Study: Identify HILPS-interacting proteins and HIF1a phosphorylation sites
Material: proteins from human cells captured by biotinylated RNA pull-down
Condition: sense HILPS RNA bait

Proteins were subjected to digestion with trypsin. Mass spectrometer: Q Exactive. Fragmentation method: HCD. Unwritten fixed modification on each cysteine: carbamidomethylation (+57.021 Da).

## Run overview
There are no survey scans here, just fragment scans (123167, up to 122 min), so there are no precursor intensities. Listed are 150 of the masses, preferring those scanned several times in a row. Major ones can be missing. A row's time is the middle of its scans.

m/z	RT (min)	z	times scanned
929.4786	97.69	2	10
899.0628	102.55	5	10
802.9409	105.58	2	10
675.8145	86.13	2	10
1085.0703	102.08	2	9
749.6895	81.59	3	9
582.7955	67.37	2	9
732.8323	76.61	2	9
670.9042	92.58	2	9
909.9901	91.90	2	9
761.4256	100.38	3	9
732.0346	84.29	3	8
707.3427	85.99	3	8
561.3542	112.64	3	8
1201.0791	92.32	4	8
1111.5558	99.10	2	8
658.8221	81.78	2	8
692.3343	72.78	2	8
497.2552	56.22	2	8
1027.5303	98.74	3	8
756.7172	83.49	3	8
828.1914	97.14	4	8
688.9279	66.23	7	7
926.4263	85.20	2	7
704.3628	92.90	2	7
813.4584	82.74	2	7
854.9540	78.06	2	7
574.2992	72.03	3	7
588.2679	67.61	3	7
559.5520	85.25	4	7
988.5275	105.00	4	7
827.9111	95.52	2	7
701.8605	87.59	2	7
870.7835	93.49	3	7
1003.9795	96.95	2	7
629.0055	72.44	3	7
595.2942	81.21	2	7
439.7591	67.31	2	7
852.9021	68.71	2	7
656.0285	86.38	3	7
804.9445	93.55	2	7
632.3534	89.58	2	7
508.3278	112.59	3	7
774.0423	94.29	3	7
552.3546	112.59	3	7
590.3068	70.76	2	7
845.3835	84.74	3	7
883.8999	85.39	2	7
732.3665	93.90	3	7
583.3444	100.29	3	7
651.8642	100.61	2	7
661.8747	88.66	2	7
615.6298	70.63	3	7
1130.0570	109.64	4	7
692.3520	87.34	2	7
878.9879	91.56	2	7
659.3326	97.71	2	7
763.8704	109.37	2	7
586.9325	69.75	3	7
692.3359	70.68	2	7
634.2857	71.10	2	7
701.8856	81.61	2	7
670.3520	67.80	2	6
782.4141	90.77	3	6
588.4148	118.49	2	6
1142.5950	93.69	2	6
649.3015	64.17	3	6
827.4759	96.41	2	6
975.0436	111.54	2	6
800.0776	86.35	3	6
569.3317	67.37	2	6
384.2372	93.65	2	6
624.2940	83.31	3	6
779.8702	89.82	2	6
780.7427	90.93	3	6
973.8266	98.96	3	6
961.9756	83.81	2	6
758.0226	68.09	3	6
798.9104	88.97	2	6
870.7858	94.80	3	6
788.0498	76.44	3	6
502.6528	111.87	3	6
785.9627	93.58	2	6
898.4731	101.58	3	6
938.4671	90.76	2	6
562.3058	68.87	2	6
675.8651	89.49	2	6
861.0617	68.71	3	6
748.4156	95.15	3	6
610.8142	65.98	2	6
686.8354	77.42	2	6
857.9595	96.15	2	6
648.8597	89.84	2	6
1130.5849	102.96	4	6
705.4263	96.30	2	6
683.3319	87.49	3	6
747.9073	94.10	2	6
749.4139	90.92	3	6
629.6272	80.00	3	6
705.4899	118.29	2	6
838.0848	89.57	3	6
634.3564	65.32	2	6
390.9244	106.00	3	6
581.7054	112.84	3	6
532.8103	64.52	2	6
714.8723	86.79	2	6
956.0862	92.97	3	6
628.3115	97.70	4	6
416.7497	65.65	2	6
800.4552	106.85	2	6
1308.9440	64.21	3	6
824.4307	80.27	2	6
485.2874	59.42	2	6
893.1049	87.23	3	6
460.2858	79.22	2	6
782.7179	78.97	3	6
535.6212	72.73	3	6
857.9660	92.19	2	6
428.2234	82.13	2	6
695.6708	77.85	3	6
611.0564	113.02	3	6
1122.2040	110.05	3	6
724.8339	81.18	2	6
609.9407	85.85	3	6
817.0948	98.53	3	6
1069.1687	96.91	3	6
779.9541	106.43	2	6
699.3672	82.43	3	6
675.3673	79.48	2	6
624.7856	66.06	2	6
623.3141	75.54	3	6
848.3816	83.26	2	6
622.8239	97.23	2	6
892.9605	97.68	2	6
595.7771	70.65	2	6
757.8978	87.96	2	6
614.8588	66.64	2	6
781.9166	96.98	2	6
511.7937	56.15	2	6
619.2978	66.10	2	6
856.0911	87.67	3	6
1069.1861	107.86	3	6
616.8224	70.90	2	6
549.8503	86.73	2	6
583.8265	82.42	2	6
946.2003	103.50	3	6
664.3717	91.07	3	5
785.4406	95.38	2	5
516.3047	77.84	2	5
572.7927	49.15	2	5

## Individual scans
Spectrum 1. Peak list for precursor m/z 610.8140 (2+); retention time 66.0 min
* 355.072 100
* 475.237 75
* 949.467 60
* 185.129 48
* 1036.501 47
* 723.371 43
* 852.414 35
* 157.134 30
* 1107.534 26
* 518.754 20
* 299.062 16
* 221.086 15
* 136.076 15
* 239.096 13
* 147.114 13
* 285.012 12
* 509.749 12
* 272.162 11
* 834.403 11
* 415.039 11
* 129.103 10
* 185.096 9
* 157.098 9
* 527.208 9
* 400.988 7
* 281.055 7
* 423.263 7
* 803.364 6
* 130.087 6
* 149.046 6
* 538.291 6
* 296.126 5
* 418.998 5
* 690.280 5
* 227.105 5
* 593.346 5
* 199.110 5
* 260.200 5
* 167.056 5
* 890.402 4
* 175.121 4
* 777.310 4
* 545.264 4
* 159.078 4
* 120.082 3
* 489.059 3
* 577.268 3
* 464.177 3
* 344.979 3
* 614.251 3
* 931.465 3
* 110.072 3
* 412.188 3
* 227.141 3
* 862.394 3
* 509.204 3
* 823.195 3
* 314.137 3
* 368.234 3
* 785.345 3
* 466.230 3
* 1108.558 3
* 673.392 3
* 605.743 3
Potential peptides:
#1 IASPEGQDYLK, probability 99%
Fragment ions: 147.114 [y(1)]; 260.200 [y(2)]; 423.263 [y(3)]; 538.291 [y(4)]; 723.371 [y(6)]; 852.414 [y(7)]; 949.467 [y(8)]; 475.237 [y(8)++]; 1036.501 [y(9)]; 518.754 [y(9)++]; 1107.534 [y(10)]; 185.129 [b(2)]; 272.162 [b(3)]; 129.103 [y(1)-H2O]; 130.087 [y(1)-NH3]; 834.403 [y(7)-H2O]; 931.465 [y(8)-H2O]; 466.230 [y(8)-H2O++]; 509.749 [y(9)-H2O++]; 545.264 [y(10)-H2O++]; 157.134 [a(2)]; 159.078 [internal AS]; 199.110 [internal PE-CO]; 227.105 [internal PE]; 296.126 [internal SPE-H2O]; 314.137 [internal SPE]; 412.188 [internal PEGQ]; 464.177 [internal GQDY]; 690.280 [internal PEGQDY]; 136.076 [imm(Y)]

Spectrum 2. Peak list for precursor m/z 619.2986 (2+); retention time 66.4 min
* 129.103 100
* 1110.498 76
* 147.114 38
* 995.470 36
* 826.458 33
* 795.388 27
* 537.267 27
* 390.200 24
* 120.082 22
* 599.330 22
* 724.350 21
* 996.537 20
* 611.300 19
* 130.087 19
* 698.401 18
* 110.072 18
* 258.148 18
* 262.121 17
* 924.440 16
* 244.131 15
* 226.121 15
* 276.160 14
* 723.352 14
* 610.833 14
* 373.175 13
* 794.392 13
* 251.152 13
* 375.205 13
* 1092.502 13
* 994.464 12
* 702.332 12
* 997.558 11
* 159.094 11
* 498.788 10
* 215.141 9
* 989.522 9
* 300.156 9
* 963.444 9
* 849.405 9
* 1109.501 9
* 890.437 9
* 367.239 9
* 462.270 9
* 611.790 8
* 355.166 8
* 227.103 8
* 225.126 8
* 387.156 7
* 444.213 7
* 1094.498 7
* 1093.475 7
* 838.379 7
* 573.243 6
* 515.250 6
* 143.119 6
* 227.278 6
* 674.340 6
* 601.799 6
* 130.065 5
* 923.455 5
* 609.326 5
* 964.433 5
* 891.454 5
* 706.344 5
Potential peptides:
#1 KDAEAWFNEK, probability 99%
Fragment ions: 147.114 [y(1)]; 276.160 [y(2)]; 390.200 [y(3)]; 537.267 [y(4)]; 723.352 [y(5)]; 794.392 [y(6)]; 994.464 [y(8)]; 1109.501 [y(9)]; 244.131 [b(2)]; 444.213 [b(4)]; 515.250 [b(5)]; 129.103 [y(1)-H2O]; 130.087 [y(1)-NH3]; 258.148 [y(2)-H2O]; 373.175 [y(3)-NH3]; 226.121 [b(2)-H2O]; 227.103 [b(2)-NH3]; 387.156 [internal DAEA]; 120.082 [imm(F)]; 159.094 [imm(W)]

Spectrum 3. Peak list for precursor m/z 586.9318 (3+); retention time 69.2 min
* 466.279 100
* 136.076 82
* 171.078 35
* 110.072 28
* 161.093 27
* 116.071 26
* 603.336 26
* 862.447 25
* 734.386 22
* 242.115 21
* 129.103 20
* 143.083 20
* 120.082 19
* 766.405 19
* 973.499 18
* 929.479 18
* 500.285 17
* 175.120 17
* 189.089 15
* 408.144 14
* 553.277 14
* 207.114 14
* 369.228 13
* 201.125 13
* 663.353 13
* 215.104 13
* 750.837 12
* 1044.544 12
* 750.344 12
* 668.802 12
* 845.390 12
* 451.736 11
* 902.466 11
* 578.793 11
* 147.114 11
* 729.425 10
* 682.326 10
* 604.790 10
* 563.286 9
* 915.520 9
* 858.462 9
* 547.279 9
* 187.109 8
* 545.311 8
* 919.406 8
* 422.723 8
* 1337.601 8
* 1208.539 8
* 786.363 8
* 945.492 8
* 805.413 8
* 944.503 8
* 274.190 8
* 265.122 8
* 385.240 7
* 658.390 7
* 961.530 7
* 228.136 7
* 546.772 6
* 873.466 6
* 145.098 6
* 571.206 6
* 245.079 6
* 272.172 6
Potential peptides:
#1 STAYEDYYYHPPPR, probability 99%
Fragment ions: 175.120 [y(1)]; 272.172 [y(2)]; 369.228 [y(3)]; 466.279 [y(4)]; 603.336 [y(5)]; 766.405 [y(6)]; 929.479 [y(7)]; 546.772 [y(8)++]; 668.802 [y(10)++]; 750.344 [y(11)++]; 189.089 [b(2)]; 171.078 [b(2)-H2O]; 242.115 [b(3)-H2O]; 161.093 [a(2)]; 245.079 [internal ED]; 408.144 [internal YED]; 571.206 [internal YEDY]; 110.072 [imm(H)]; 136.076 [imm(Y)]; 547.279 [y(8)++ isotope]

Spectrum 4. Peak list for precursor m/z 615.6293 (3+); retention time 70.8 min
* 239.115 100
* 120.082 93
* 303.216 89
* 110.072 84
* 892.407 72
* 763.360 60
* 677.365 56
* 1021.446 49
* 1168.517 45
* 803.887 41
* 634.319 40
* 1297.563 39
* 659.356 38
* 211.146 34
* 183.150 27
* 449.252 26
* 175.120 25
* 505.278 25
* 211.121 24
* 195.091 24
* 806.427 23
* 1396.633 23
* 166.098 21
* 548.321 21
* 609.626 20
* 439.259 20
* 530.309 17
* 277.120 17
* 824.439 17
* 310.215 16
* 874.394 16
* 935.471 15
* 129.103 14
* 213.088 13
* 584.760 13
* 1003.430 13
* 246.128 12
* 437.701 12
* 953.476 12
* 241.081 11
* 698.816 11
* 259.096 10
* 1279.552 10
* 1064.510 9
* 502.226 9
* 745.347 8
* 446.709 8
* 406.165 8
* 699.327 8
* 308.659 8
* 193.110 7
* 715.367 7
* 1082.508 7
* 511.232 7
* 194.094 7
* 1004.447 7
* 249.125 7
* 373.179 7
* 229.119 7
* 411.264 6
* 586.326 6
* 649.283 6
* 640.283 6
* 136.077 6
Potential peptides:
#1 HTPLVEFEEEESDKR, probability 99%
Fragment ions: 175.120 [y(1)]; 303.216 [y(2)]; 505.278 [y(4)]; 634.319 [y(5)]; 763.360 [y(6)]; 892.407 [y(7)]; 446.709 [y(7)++]; 1021.446 [y(8)]; 511.232 [y(8)++]; 1168.517 [y(9)]; 584.760 [y(9)++]; 1297.563 [y(10)]; 649.283 [y(10)++]; 1396.633 [y(11)]; 698.816 [y(11)++]; 803.887 [y(13)++]; 239.115 [b(2)]; 449.252 [b(4)]; 548.321 [b(5)]; 677.365 [b(6)]; 824.439 [b(7)]; 953.476 [b(8)]; 1082.508 [b(9)]; 308.659 [y(5)-H2O++]; 745.347 [y(6)-H2O]; 373.179 [y(6)-H2O++]; 874.394 [y(7)-H2O]; 437.701 [y(7)-H2O++]; 1003.430 [y(8)-H2O]; 502.226 [y(8)-H2O++]; 1279.552 [y(10)-H2O]; 640.283 [y(10)-H2O++]; 530.309 [b(5)-H2O]; 659.356 [b(6)-H2O]; 806.427 [b(7)-H2O]; 935.471 [b(8)-H2O]; 1064.510 [b(9)-H2O]; 211.121 [a(2)]; 609.626 [precursor-H2O+++]; 183.150 [internal PL-CO]; 211.146 [internal PL]; 229.119 [internal VE]; 241.081 [internal EE-H2O]; 249.125 [internal EF-CO]; 259.096 [internal EE]; 277.120 [internal EF]; 310.215 [internal PLV]; 406.165 [internal EFE]; 411.264 [internal TPLV]; 439.259 [internal PLVE]; 586.326 [internal PLVEF]; 715.367 [internal PLVEFE]; 110.072 [imm(H)]; 120.082 [imm(F)]

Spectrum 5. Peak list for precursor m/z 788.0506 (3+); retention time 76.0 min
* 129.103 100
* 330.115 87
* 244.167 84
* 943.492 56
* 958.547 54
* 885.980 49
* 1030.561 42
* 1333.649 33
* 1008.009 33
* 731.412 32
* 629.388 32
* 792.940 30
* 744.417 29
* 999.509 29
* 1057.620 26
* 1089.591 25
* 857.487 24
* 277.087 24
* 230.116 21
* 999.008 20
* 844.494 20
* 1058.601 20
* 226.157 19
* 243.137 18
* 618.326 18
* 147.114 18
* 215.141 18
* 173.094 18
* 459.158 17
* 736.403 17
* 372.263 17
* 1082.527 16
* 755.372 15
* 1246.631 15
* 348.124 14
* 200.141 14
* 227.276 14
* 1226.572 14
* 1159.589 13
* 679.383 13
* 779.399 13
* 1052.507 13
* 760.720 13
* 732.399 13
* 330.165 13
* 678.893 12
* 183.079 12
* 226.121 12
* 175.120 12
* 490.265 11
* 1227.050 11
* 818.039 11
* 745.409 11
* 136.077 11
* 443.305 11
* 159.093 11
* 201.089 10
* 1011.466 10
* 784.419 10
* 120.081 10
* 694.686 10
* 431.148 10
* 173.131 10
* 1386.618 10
Potential peptides:
#1 EAM(+15.99)EDGEIDGNKVTLDWAKPK, probability 99%
Fragment ions: 147.114 [y(1)]; 244.167 [y(2)]; 372.263 [y(3)]; 443.305 [y(4)]; 629.388 [y(5)]; 744.417 [y(6)]; 857.487 [y(7)]; 958.547 [y(8)]; 1057.620 [y(9)]; 678.893 [y(12)++]; 736.403 [y(13)++]; 792.940 [y(14)++]; 885.980 [y(16)++]; 943.492 [y(17)++]; 1008.009 [y(18)++]; 201.089 [b(2)]; 348.124 [b(3)]; 129.103 [y(1)-H2O]; 226.157 [y(2)-H2O]; 784.419 [y(14)-NH3++]; 999.008 [y(18)-H2O++]; 999.509 [y(18)-NH3++]; 183.079 [b(2)-H2O]; 330.115 [b(3)-H2O]; 459.158 [b(4)-H2O]; 1386.618 [b(13)-H2O]; 173.094 [a(2)]; 200.141 [internal AK]; 215.141 [internal TL]; 243.137 [internal EI]; 277.087 [internal M(+15.99)E]; 159.093 [imm(W)]

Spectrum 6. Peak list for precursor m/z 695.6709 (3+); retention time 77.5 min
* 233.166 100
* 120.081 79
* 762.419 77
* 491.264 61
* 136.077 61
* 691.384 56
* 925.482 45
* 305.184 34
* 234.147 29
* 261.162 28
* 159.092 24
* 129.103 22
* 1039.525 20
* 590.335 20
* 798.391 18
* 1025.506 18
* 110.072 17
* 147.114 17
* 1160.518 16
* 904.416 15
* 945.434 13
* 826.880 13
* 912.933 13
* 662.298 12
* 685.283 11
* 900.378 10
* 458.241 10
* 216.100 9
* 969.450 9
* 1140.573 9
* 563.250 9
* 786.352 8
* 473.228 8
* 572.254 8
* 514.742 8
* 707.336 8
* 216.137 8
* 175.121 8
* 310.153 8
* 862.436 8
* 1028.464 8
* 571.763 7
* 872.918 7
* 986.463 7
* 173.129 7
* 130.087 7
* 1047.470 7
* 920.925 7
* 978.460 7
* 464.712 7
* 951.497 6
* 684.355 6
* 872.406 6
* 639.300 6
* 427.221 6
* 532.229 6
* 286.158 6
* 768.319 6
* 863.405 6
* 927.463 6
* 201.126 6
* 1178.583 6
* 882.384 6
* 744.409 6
Potential peptides:
#1 LFTAHNNM(+15.99)TNYATVWASK, probability 99%
Fragment ions: 147.114 [y(1)]; 234.147 [y(2)]; 305.184 [y(3)]; 491.264 [y(4)]; 590.335 [y(5)]; 691.384 [y(6)]; 762.419 [y(7)]; 925.482 [y(8)]; 1039.525 [y(9)]; 1140.573 [y(10)]; 826.880 [y(14)++]; 912.933 [y(16)++]; 986.463 [y(17)++]; 261.162 [b(2)]; 684.355 [b(6)]; 798.391 [b(7)]; 945.434 [b(8)]; 1160.518 [b(10)]; 662.298 [b(11)++]; 129.103 [y(1)-H2O]; 130.087 [y(1)-NH3]; 216.137 [y(2)-H2O]; 744.409 [y(7)-H2O]; 904.416 [y(16)-NH3++]; 464.712 [b(8)-NH3++]; 1028.464 [b(9)-H2O]; 514.742 [b(9)-H2O++]; 571.763 [b(10)-H2O++]; 572.254 [b(10)-NH3++]; 233.166 [a(2)]; 173.129 [internal TV-CO]; 201.126 [internal TV]; 216.100 [internal TN]; 286.158 [internal VW]; 310.153 [internal TAH]; 458.241 [internal ATVW]; 110.072 [imm(H)]; 120.081 [imm(F)]; 136.077 [imm(Y)]; 159.092 [imm(W)]

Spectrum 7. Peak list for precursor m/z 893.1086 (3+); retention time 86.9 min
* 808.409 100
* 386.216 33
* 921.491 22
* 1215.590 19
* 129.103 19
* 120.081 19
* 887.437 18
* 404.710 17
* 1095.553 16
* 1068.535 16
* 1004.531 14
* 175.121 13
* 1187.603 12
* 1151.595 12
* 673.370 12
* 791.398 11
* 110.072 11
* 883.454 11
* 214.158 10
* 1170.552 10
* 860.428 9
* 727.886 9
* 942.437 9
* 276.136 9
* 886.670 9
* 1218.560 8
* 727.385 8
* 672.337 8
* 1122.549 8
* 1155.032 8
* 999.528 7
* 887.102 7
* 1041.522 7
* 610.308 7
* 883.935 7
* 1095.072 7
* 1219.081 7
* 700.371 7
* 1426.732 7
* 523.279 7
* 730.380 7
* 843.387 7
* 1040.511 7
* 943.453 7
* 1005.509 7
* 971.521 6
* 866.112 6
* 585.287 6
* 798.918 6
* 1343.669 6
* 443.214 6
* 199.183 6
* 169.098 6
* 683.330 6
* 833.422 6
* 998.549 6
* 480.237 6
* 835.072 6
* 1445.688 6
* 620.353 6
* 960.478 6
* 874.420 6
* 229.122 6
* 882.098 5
Potential peptides:
#1 QLKDNTCVVEFQFM(+15.99)LPTSHPNR, probability 99%
Fragment ions: 175.121 [y(1)]; 386.216 [y(3)]; 523.279 [y(4)]; 610.308 [y(5)]; 808.409 [y(7)]; 404.710 [y(7)++]; 921.491 [y(8)]; 1068.535 [y(9)]; 1215.590 [y(10)]; 1343.669 [y(11)]; 672.337 [y(11)++]; 1218.560 [y(20)++]; 700.371 [b(6)]; 480.237 [b(8)++]; 1187.603 [b(10)]; 791.398 [y(7)-NH3]; 1004.531 [y(9)-CH4SO]; 1426.732 [y(12)-CH4SO]; 683.330 [b(6)-NH3]; 843.387 [b(7)-NH3]; 942.437 [b(8)-NH3]; 1040.511 [b(9)-H2O]; 1041.522 [b(9)-NH3]; 1170.552 [b(10)-NH3]; 585.287 [b(10)-H2O++]; 1445.688 [b(12)-NH3]; 214.158 [a(2)]; 887.102 [precursor-H2O+++]; 887.437 [precursor-NH3+++]; 276.136 [internal FQ]; 110.072 [imm(H)]; 120.081 [imm(F)]

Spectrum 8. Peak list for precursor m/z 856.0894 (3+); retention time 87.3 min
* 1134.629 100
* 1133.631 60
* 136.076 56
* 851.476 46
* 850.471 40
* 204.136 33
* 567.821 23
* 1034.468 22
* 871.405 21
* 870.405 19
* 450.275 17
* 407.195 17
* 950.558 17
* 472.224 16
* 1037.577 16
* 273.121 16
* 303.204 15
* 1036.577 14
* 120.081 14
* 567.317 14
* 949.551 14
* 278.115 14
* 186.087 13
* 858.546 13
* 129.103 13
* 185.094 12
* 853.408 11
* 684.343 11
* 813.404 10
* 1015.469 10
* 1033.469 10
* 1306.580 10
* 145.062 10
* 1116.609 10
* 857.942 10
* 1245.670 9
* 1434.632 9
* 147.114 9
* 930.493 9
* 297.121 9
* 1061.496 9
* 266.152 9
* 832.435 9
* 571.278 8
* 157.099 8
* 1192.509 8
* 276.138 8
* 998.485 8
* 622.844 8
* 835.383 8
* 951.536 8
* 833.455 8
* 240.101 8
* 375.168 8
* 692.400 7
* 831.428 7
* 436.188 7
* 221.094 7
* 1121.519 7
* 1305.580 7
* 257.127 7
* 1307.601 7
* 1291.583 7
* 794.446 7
Potential peptides:
#1 YGGPPPDSVYSGQQPSVGTEIFVGK, probability 99%
Fragment ions: 147.114 [y(1)]; 204.136 [y(2)]; 303.204 [y(3)]; 450.275 [y(4)]; 692.400 [y(6)]; 850.471 [y(8)]; 949.551 [y(9)]; 1036.577 [y(10)]; 1133.631 [y(11)]; 567.317 [y(11)++]; 221.094 [b(2)]; 278.115 [b(3)]; 375.168 [b(4)]; 472.224 [b(5)]; 870.405 [b(9)]; 1033.469 [b(10)]; 1305.580 [b(13)]; 129.103 [y(1)-H2O]; 833.455 [y(8)-NH3]; 1116.609 [y(11)-NH3]; 1015.469 [b(10)-H2O]; 145.062 [internal SG]; 157.099 [internal VG]; 185.094 [internal PS]; 186.087 [internal GQ]; 257.127 [internal QQ]; 273.121 [internal SGQ]; 407.195 [internal PPPD]; 436.188 [internal YSGQ]; 571.278 [internal PSVGTE]; 120.081 [imm(F)]; 136.076 [imm(Y)]; 871.405 [b(9) isotope]; 1037.577 [y(10) isotope]; 1306.580 [b(13) isotope]

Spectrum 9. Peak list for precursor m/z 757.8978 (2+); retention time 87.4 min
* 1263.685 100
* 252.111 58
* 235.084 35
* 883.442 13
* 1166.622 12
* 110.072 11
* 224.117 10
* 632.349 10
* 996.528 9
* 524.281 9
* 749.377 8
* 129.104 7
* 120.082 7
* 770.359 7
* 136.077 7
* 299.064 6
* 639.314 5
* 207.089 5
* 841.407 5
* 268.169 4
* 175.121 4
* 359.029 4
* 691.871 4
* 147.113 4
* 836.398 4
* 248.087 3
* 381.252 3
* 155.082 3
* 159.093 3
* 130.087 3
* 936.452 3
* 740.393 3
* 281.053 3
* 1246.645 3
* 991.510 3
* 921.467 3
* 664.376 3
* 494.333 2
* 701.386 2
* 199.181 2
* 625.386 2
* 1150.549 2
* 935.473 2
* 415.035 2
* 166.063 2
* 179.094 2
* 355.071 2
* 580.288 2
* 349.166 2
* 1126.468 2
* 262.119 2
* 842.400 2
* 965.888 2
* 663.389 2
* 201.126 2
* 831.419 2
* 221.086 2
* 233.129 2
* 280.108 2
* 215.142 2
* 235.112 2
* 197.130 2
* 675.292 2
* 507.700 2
Potential peptides:
#1 NHPGLLLMDTTFR, probability 99%
Fragment ions: 175.121 [y(1)]; 524.281 [y(4)]; 639.314 [y(5)]; 770.359 [y(6)]; 883.442 [y(7)]; 996.528 [y(8)]; 1166.622 [y(10)]; 1263.685 [y(11)]; 252.111 [b(2)]; 349.166 [b(3)]; 632.349 [b(6)]; 991.510 [b(9)]; 1246.645 [y(11)-NH3]; 691.871 [y(12)-H2O++]; 235.084 [b(2)-NH3]; 224.117 [a(2)]; 749.377 [precursor-NH3++]; 155.082 [internal PG]; 268.169 [internal PGL]; 381.252 [internal PGLL]; 110.072 [imm(H)]; 120.082 [imm(F)]

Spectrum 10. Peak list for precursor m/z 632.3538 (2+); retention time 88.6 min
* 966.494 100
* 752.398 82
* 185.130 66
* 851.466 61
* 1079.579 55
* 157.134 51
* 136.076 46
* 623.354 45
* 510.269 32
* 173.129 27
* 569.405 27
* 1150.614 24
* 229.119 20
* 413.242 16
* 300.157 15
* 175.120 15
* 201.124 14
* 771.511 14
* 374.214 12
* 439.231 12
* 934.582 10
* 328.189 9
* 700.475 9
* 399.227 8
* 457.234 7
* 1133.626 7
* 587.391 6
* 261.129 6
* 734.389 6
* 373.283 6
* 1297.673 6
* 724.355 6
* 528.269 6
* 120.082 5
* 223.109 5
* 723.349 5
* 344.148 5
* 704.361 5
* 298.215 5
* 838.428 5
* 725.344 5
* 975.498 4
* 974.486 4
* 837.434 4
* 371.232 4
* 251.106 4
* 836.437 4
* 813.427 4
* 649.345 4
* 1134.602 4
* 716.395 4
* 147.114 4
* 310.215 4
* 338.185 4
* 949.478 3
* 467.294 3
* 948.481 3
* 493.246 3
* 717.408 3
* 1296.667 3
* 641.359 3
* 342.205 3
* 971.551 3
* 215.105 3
Potential peptides:
#1 LALDVEIATYR, probability 99%
Fragment ions: 175.120 [y(1)]; 338.185 [y(2)]; 439.231 [y(3)]; 510.269 [y(4)]; 623.354 [y(5)]; 752.398 [y(6)]; 851.466 [y(7)]; 966.494 [y(8)]; 1079.579 [y(9)]; 1150.614 [y(10)]; 185.130 [b(2)]; 298.215 [b(3)]; 413.242 [b(4)]; 641.359 [b(6)]; 493.246 [y(4)-NH3]; 734.389 [y(6)-H2O]; 948.481 [y(8)-H2O]; 157.134 [a(2)]; 201.124 [internal LD-CO]; 215.105 [internal DV]; 229.119 [internal LD]; 300.157 [internal ALD]; 328.189 [internal LDV]; 342.205 [internal VEI]; 344.148 [internal DVE]; 399.227 [internal ALDV]; 457.234 [internal LDVE]; 136.076 [imm(Y)]; 949.478 [y(8)-H2O isotope]

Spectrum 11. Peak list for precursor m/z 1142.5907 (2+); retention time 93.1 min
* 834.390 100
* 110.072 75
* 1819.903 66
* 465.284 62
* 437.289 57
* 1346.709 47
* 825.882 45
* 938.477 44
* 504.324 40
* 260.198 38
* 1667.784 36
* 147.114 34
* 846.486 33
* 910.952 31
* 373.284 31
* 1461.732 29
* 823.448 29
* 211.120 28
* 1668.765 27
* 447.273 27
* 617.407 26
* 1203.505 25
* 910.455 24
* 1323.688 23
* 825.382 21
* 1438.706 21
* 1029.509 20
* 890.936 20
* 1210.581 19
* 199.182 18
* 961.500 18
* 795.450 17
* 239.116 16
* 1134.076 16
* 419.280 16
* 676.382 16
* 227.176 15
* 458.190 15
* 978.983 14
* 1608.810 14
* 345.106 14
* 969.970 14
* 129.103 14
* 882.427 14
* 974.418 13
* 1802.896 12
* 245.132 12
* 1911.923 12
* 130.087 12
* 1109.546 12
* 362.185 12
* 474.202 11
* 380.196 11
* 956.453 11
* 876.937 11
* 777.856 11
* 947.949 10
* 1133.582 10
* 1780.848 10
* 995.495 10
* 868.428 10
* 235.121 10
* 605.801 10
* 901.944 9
Potential peptides:
#1 IITHPNFN(+0.98)GNTLDNDIMLIK, probability 99%
Fragment ions: 147.114 [y(1)]; 260.198 [y(2)]; 373.284 [y(3)]; 504.324 [y(4)]; 617.407 [y(5)]; 846.486 [y(7)]; 961.500 [y(8)]; 1346.709 [y(12)]; 1461.732 [y(13)]; 1608.810 [y(14)]; 1819.903 [y(16)]; 910.455 [y(16)++]; 978.983 [y(17)++]; 1029.509 [y(18)++]; 227.176 [b(2)]; 465.284 [b(4)]; 676.382 [b(6)]; 823.448 [b(7)]; 938.477 [b(8)]; 995.495 [b(9)]; 1109.546 [b(10)]; 1210.581 [b(11)]; 605.801 [b(11)++]; 1323.688 [b(12)]; 1438.706 [b(13)]; 1667.784 [b(15)]; 834.390 [b(15)++]; 1780.848 [b(16)]; 890.936 [b(16)++]; 1911.923 [b(17)]; 956.453 [b(17)++]; 129.103 [y(1)-H2O]; 130.087 [y(1)-NH3]; 901.944 [y(16)-NH3++]; 969.970 [y(17)-H2O++]; 447.273 [b(4)-H2O]; 825.382 [b(15)-H2O++]; 825.882 [b(15)-NH3++]; 882.427 [b(16)-NH3++]; 947.949 [b(17)-NH3++]; 199.182 [a(2)]; 437.289 [a(4)]; 1133.582 [precursor-H2O++]; 1134.076 [precursor-NH3++]; 211.120 [internal TH-CO]; 235.121 [internal HP]; 239.116 [internal TH]; 245.132 [internal IM]; 345.106 [internal DND]; 458.190 [internal LDND]; 474.202 [internal PNFN(+0.98)]; 110.072 [imm(H)]; 910.952 [y(16)++ isotope]

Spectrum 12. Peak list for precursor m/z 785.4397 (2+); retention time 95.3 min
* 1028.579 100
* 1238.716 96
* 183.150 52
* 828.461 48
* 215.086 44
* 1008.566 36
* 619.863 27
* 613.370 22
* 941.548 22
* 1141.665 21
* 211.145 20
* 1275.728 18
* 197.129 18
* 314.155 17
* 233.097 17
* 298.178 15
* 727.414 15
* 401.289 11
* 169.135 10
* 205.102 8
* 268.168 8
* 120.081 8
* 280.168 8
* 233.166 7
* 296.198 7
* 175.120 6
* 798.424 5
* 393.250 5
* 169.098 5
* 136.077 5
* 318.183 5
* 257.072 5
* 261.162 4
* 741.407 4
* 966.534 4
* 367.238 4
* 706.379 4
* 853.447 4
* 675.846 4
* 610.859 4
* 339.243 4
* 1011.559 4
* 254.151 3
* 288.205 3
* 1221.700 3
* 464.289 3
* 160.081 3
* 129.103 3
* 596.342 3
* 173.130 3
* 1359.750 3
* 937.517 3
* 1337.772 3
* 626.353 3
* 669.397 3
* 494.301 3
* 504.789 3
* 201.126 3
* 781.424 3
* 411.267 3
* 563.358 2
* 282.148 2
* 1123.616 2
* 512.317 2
Potential peptides:
#1 MTVPISITNPDLLR, probability 99%
Fragment ions: 175.120 [y(1)]; 288.205 [y(2)]; 401.289 [y(3)]; 613.370 [y(5)]; 727.414 [y(6)]; 828.461 [y(7)]; 941.548 [y(8)]; 1028.579 [y(9)]; 1141.665 [y(10)]; 1238.716 [y(11)]; 619.863 [y(11)++]; 669.397 [y(12)++]; 233.097 [b(2)]; 596.342 [y(5)-NH3]; 1011.559 [y(9)-NH3]; 1221.700 [y(11)-NH3]; 610.859 [y(11)-H2O++]; 215.086 [b(2)-H2O]; 314.155 [b(3)-H2O]; 205.102 [a(2)]; 169.135 [internal VP-CO]; 173.130 [internal TV-CO]; 183.150 [internal PI-CO]; 197.129 [internal VP]; 201.126 [internal TV]; 211.145 [internal PI]; 280.168 [internal TVP-H2O]; 298.178 [internal TVP]; 626.353 [internal PISITN]

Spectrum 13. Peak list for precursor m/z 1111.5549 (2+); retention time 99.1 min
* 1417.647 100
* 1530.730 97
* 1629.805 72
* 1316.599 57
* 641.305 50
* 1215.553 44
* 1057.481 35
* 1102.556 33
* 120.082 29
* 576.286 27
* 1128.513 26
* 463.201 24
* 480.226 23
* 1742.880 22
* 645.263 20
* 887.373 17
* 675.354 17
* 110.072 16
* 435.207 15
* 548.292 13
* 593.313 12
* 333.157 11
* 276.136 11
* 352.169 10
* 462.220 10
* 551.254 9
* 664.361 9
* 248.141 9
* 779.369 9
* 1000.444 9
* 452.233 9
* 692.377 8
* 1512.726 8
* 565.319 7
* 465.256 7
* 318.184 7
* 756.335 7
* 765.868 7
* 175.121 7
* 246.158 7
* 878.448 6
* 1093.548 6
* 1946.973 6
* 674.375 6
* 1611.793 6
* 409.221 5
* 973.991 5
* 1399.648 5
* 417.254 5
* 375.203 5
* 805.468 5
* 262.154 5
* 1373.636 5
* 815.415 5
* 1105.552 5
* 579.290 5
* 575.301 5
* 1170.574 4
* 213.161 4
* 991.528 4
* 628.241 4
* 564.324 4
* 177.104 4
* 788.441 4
Potential peptides:
#1 QFGFIVLTTSAGIMDHEEAR, probability 99%
Fragment ions: 175.121 [y(1)]; 246.158 [y(2)]; 375.203 [y(3)]; 641.305 [y(5)]; 756.335 [y(6)]; 887.373 [y(7)]; 1057.481 [y(9)]; 1128.513 [y(10)]; 1215.553 [y(11)]; 1316.599 [y(12)]; 1417.647 [y(13)]; 1530.730 [y(14)]; 765.868 [y(14)++]; 1629.805 [y(15)]; 1742.880 [y(16)]; 1946.973 [y(18)]; 973.991 [y(18)++]; 276.136 [b(2)]; 333.157 [b(3)]; 480.226 [b(4)]; 593.313 [b(5)]; 692.377 [b(6)]; 805.468 [b(7)]; 1399.648 [y(13)-H2O]; 1512.726 [y(14)-H2O]; 1611.793 [y(15)-H2O]; 462.220 [b(4)-H2O]; 463.201 [b(4)-NH3]; 575.301 [b(5)-H2O]; 576.286 [b(5)-NH3]; 674.375 [b(6)-H2O]; 675.354 [b(6)-NH3]; 788.441 [b(7)-NH3]; 248.141 [a(2)]; 452.233 [a(4)]; 565.319 [a(5)]; 1102.556 [precursor-H2O++]; 213.161 [internal IV]; 318.184 [internal GFI]; 352.169 [internal FGF]; 417.254 [internal GFIV]; 465.256 [internal FGFI]; 110.072 [imm(H)]; 120.082 [imm(F)]

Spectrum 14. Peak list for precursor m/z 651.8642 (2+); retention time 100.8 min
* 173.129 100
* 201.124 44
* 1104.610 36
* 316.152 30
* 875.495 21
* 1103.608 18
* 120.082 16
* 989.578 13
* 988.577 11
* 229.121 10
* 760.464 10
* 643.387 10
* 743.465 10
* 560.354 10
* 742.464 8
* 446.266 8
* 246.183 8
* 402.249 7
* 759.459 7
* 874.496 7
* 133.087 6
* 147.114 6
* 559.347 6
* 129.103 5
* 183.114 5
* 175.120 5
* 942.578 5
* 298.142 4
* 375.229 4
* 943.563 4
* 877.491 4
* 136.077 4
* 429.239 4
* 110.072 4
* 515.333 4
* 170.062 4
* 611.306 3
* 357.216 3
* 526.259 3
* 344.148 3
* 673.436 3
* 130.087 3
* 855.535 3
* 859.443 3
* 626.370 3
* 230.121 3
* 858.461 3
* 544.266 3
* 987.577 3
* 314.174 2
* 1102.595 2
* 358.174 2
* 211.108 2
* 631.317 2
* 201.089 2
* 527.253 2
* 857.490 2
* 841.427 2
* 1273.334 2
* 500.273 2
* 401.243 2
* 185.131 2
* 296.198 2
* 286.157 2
Potential peptides:
#1 SLDLDSIIAEVK, probability 99%
Fragment ions: 147.114 [y(1)]; 246.183 [y(2)]; 375.229 [y(3)]; 446.266 [y(4)]; 559.347 [y(5)]; 759.459 [y(7)]; 874.496 [y(8)]; 987.577 [y(9)]; 1102.595 [y(10)]; 201.124 [b(2)]; 316.152 [b(3)]; 429.239 [b(4)]; 544.266 [b(5)]; 129.103 [y(1)-H2O]; 130.087 [y(1)-NH3]; 357.216 [y(3)-H2O]; 183.114 [b(2)-H2O]; 298.142 [b(3)-H2O]; 526.259 [b(5)-H2O]; 173.129 [a(2)]; 401.243 [a(4)]; 185.131 [internal IA]; 201.089 [internal AE]; 229.121 [internal LD]; 314.174 [internal IAE]; 344.148 [internal DLD]

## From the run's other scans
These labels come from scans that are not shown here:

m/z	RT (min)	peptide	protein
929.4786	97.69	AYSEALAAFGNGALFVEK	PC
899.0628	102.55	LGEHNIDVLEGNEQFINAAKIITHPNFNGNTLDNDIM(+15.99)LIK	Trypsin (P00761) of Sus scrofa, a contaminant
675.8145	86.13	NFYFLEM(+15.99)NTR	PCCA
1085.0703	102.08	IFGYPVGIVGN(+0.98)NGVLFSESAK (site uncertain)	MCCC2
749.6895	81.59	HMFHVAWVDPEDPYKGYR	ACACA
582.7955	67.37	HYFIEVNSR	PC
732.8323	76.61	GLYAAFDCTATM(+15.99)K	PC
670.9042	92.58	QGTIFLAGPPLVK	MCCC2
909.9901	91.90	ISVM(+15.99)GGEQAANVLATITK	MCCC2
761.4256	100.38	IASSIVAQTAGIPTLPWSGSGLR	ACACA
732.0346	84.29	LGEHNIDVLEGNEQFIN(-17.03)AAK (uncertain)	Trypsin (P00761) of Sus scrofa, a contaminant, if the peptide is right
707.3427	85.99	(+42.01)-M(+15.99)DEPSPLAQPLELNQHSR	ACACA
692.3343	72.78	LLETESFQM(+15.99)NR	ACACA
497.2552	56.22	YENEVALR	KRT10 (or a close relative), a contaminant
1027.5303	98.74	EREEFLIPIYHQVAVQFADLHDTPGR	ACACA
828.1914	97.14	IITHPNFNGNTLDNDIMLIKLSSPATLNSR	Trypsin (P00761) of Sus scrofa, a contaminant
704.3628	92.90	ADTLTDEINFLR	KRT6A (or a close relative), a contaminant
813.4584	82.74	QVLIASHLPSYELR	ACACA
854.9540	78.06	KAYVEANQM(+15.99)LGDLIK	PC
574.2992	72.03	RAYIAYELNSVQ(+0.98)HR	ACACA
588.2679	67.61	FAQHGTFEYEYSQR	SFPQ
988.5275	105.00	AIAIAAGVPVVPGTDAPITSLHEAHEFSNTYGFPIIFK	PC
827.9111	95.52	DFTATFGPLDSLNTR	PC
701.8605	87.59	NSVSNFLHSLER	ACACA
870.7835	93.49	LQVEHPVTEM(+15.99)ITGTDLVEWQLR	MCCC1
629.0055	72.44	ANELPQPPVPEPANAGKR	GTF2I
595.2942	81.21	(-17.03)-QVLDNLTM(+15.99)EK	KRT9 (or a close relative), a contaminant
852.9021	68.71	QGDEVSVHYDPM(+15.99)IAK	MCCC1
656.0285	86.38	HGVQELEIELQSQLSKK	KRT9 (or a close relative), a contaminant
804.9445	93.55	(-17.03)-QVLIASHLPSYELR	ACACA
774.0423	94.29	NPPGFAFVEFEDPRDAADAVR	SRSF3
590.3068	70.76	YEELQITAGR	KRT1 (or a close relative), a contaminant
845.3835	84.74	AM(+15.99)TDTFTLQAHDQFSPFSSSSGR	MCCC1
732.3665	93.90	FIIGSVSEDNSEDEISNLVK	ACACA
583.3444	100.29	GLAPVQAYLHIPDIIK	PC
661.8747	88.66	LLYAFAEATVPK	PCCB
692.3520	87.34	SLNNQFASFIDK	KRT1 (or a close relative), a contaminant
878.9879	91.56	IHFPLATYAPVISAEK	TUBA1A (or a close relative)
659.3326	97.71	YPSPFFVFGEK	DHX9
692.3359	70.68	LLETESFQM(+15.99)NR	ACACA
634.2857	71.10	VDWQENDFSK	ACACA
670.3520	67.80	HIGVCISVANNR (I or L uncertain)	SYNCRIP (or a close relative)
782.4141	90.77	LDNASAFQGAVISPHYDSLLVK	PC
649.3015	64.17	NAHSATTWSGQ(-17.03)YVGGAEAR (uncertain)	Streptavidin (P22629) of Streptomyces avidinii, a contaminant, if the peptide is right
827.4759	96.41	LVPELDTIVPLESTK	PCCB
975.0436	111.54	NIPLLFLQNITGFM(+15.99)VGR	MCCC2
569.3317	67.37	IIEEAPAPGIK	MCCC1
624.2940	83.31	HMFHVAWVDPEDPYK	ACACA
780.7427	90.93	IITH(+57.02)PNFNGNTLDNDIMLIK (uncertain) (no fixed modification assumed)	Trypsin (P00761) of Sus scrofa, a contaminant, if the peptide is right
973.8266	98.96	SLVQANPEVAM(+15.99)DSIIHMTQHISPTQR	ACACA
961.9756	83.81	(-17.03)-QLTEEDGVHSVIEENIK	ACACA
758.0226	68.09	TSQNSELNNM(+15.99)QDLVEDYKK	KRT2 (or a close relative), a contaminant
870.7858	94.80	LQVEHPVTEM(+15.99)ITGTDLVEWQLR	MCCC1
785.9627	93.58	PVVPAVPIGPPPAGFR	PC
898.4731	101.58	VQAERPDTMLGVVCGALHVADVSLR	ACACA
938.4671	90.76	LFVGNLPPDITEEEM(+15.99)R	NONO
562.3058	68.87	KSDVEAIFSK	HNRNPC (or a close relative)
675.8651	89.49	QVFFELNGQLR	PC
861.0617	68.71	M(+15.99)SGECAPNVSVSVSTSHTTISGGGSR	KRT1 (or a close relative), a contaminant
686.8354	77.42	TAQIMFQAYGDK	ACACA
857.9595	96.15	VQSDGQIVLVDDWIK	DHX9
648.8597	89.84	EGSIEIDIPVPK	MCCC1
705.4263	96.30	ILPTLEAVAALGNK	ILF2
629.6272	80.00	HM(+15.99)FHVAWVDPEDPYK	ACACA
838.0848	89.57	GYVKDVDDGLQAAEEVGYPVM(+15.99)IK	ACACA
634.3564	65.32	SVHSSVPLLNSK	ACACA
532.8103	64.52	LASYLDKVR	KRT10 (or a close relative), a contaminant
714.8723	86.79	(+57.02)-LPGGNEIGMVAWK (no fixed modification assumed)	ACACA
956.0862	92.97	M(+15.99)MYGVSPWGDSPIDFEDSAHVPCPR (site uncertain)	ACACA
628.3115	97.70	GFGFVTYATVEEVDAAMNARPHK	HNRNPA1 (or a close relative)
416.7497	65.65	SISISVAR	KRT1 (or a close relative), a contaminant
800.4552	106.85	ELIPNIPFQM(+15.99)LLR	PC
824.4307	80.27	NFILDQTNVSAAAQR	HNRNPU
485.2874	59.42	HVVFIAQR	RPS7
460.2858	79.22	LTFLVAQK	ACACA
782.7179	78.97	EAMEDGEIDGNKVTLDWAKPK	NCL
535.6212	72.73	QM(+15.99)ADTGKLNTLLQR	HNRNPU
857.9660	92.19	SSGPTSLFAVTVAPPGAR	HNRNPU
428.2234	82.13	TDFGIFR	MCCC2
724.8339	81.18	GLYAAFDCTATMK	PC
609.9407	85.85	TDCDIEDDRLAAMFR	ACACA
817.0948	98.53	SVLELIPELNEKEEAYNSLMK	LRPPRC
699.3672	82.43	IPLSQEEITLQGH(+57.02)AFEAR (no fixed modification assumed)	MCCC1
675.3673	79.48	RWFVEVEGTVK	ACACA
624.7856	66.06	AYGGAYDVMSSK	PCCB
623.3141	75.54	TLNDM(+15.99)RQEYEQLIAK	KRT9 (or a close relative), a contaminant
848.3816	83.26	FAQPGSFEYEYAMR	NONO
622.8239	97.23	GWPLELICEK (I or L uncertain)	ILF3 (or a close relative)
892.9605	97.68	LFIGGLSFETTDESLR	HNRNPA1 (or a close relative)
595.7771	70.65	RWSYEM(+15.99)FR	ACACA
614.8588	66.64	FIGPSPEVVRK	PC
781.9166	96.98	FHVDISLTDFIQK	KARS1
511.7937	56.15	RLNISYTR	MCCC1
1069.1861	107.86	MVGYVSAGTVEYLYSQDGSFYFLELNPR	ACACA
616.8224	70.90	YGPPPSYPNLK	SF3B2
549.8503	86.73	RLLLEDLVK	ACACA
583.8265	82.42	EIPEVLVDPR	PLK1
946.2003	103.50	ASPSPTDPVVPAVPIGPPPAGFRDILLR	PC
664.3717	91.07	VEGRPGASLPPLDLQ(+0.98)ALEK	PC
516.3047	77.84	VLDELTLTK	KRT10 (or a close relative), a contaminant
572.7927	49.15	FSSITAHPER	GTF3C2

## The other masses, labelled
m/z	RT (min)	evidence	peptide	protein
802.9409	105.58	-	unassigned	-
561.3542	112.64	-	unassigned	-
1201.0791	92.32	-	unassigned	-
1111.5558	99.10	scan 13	QFGFIVLTTSAGIMDHEEAR	RPS15A
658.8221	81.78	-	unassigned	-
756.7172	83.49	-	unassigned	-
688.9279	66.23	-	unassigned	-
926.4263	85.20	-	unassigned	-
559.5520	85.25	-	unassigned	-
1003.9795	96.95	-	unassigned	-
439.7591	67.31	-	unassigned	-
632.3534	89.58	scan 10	LALDVEIATYR	KRT2 (or a close relative), a contaminant
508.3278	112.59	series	likely a PEG-type polymer or detergent, one of a series 44.026 Da apart in neutral mass	-
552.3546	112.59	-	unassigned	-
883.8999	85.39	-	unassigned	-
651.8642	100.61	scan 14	SLDLDSIIAEVK	KRT1 (or a close relative), a contaminant
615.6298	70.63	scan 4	HTPLVEFEEEESDKR	MCCC1
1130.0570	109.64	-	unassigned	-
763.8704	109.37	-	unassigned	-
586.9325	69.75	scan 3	STAYEDYYYHPPPR	HNRNPR
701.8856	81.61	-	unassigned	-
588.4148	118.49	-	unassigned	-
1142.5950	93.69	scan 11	IITHPNFN(+0.98)GNTLDNDIMLIK	Trypsin (P00761) of Sus scrofa, a contaminant
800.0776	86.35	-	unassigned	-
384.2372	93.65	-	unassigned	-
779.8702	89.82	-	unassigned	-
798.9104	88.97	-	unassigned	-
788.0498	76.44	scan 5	EAM(+15.99)EDGEIDGNKVTLDWAKPK	NCL
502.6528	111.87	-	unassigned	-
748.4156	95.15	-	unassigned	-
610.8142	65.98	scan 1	IASPEGQDYLK	RTCB
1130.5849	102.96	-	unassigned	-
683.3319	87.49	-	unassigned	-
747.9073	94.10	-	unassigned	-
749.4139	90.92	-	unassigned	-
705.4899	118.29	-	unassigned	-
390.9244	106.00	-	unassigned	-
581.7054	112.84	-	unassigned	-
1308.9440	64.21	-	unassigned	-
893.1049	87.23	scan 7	QLKDNTCVVEFQFM(+15.99)LPTSHPNR	ACACA
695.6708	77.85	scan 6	LFTAHNNM(+15.99)TNYATVWASK	DHX9
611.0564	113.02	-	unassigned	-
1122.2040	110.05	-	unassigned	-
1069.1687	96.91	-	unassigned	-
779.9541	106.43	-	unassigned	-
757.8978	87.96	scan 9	NHPGLLLMDTTFR	PC
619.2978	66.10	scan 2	KDAEAWFNEK	KRT10 (or a close relative), a contaminant
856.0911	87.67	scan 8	YGGPPPDSVYSGQQPSVGTEIFVGK	SYNCRIP
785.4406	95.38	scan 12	MTVPISITNPDLLR	ACACB

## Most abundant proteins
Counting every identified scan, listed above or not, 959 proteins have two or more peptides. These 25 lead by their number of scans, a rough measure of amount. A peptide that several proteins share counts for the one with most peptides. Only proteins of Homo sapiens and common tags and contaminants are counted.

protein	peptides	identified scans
Acetyl-CoA carboxylase 1 (ACACA, Q13085)	410	1848
Pyruvate carboxylase, mitochondrial (PC, P11498)	143	563
Streptavidin (P22629, Streptomyces avidinii), a common contaminant	37	374
Keratin, type II cytoskeletal 1 (KRT1, P04264), a common contaminant	78	333
Trypsin (P00761, Sus scrofa), a common contaminant	39	321
Methylcrotonoyl-CoA carboxylase beta chain, mitochondrial (MCCC2, Q9HCC0)	80	299
ATP-dependent RNA helicase A (DHX9, Q08211)	92	276
Methylcrotonoyl-CoA carboxylase subunit alpha, mitochondrial (MCCC1, Q96RQ3)	56	263
Heterogeneous nuclear ribonucleoprotein U (HNRNPU, Q00839)	66	226
Keratin, type I cytoskeletal 10 (KRT10, P13645), a common contaminant	70	222
Keratin, type I cytoskeletal 9 (KRT9, P35527), a common contaminant	52	194
Splicing factor, proline- and glutamine-rich (SFPQ, P23246)	50	166
Propionyl-CoA carboxylase alpha chain, mitochondrial (PCCA, P05165)	64	160
Keratin, type II cytoskeletal 2 epidermal (KRT2, P35908), a common contaminant	64	155
Non-POU domain-containing octamer-binding protein (NONO, Q15233)	40	144
Serine/threonine-protein kinase PLK1 (PLK1, P53350)	60	143
Acetyl-CoA carboxylase 2 (ACACB, O00763)	84	132
Interleukin enhancer-binding factor 3 (ILF3, Q12906)	60	129
Propionyl-CoA carboxylase beta chain, mitochondrial (PCCB, P05166)	39	111
General transcription factor 3C polypeptide 1 (GTF3C1, Q12789)	77	105
Heterogeneous nuclear ribonucleoprotein Q (SYNCRIP, O60506)	40	103
Nucleolin (NCL, P19338)	46	101
Leucine-rich PPR motif-containing protein, mitochondrial (LRPPRC, P42704)	61	96
Heterogeneous nuclear ribonucleoprotein A1 (HNRNPA1, P09651)	37	96
General transcription factor II-I (GTF2I, P78347)	46	93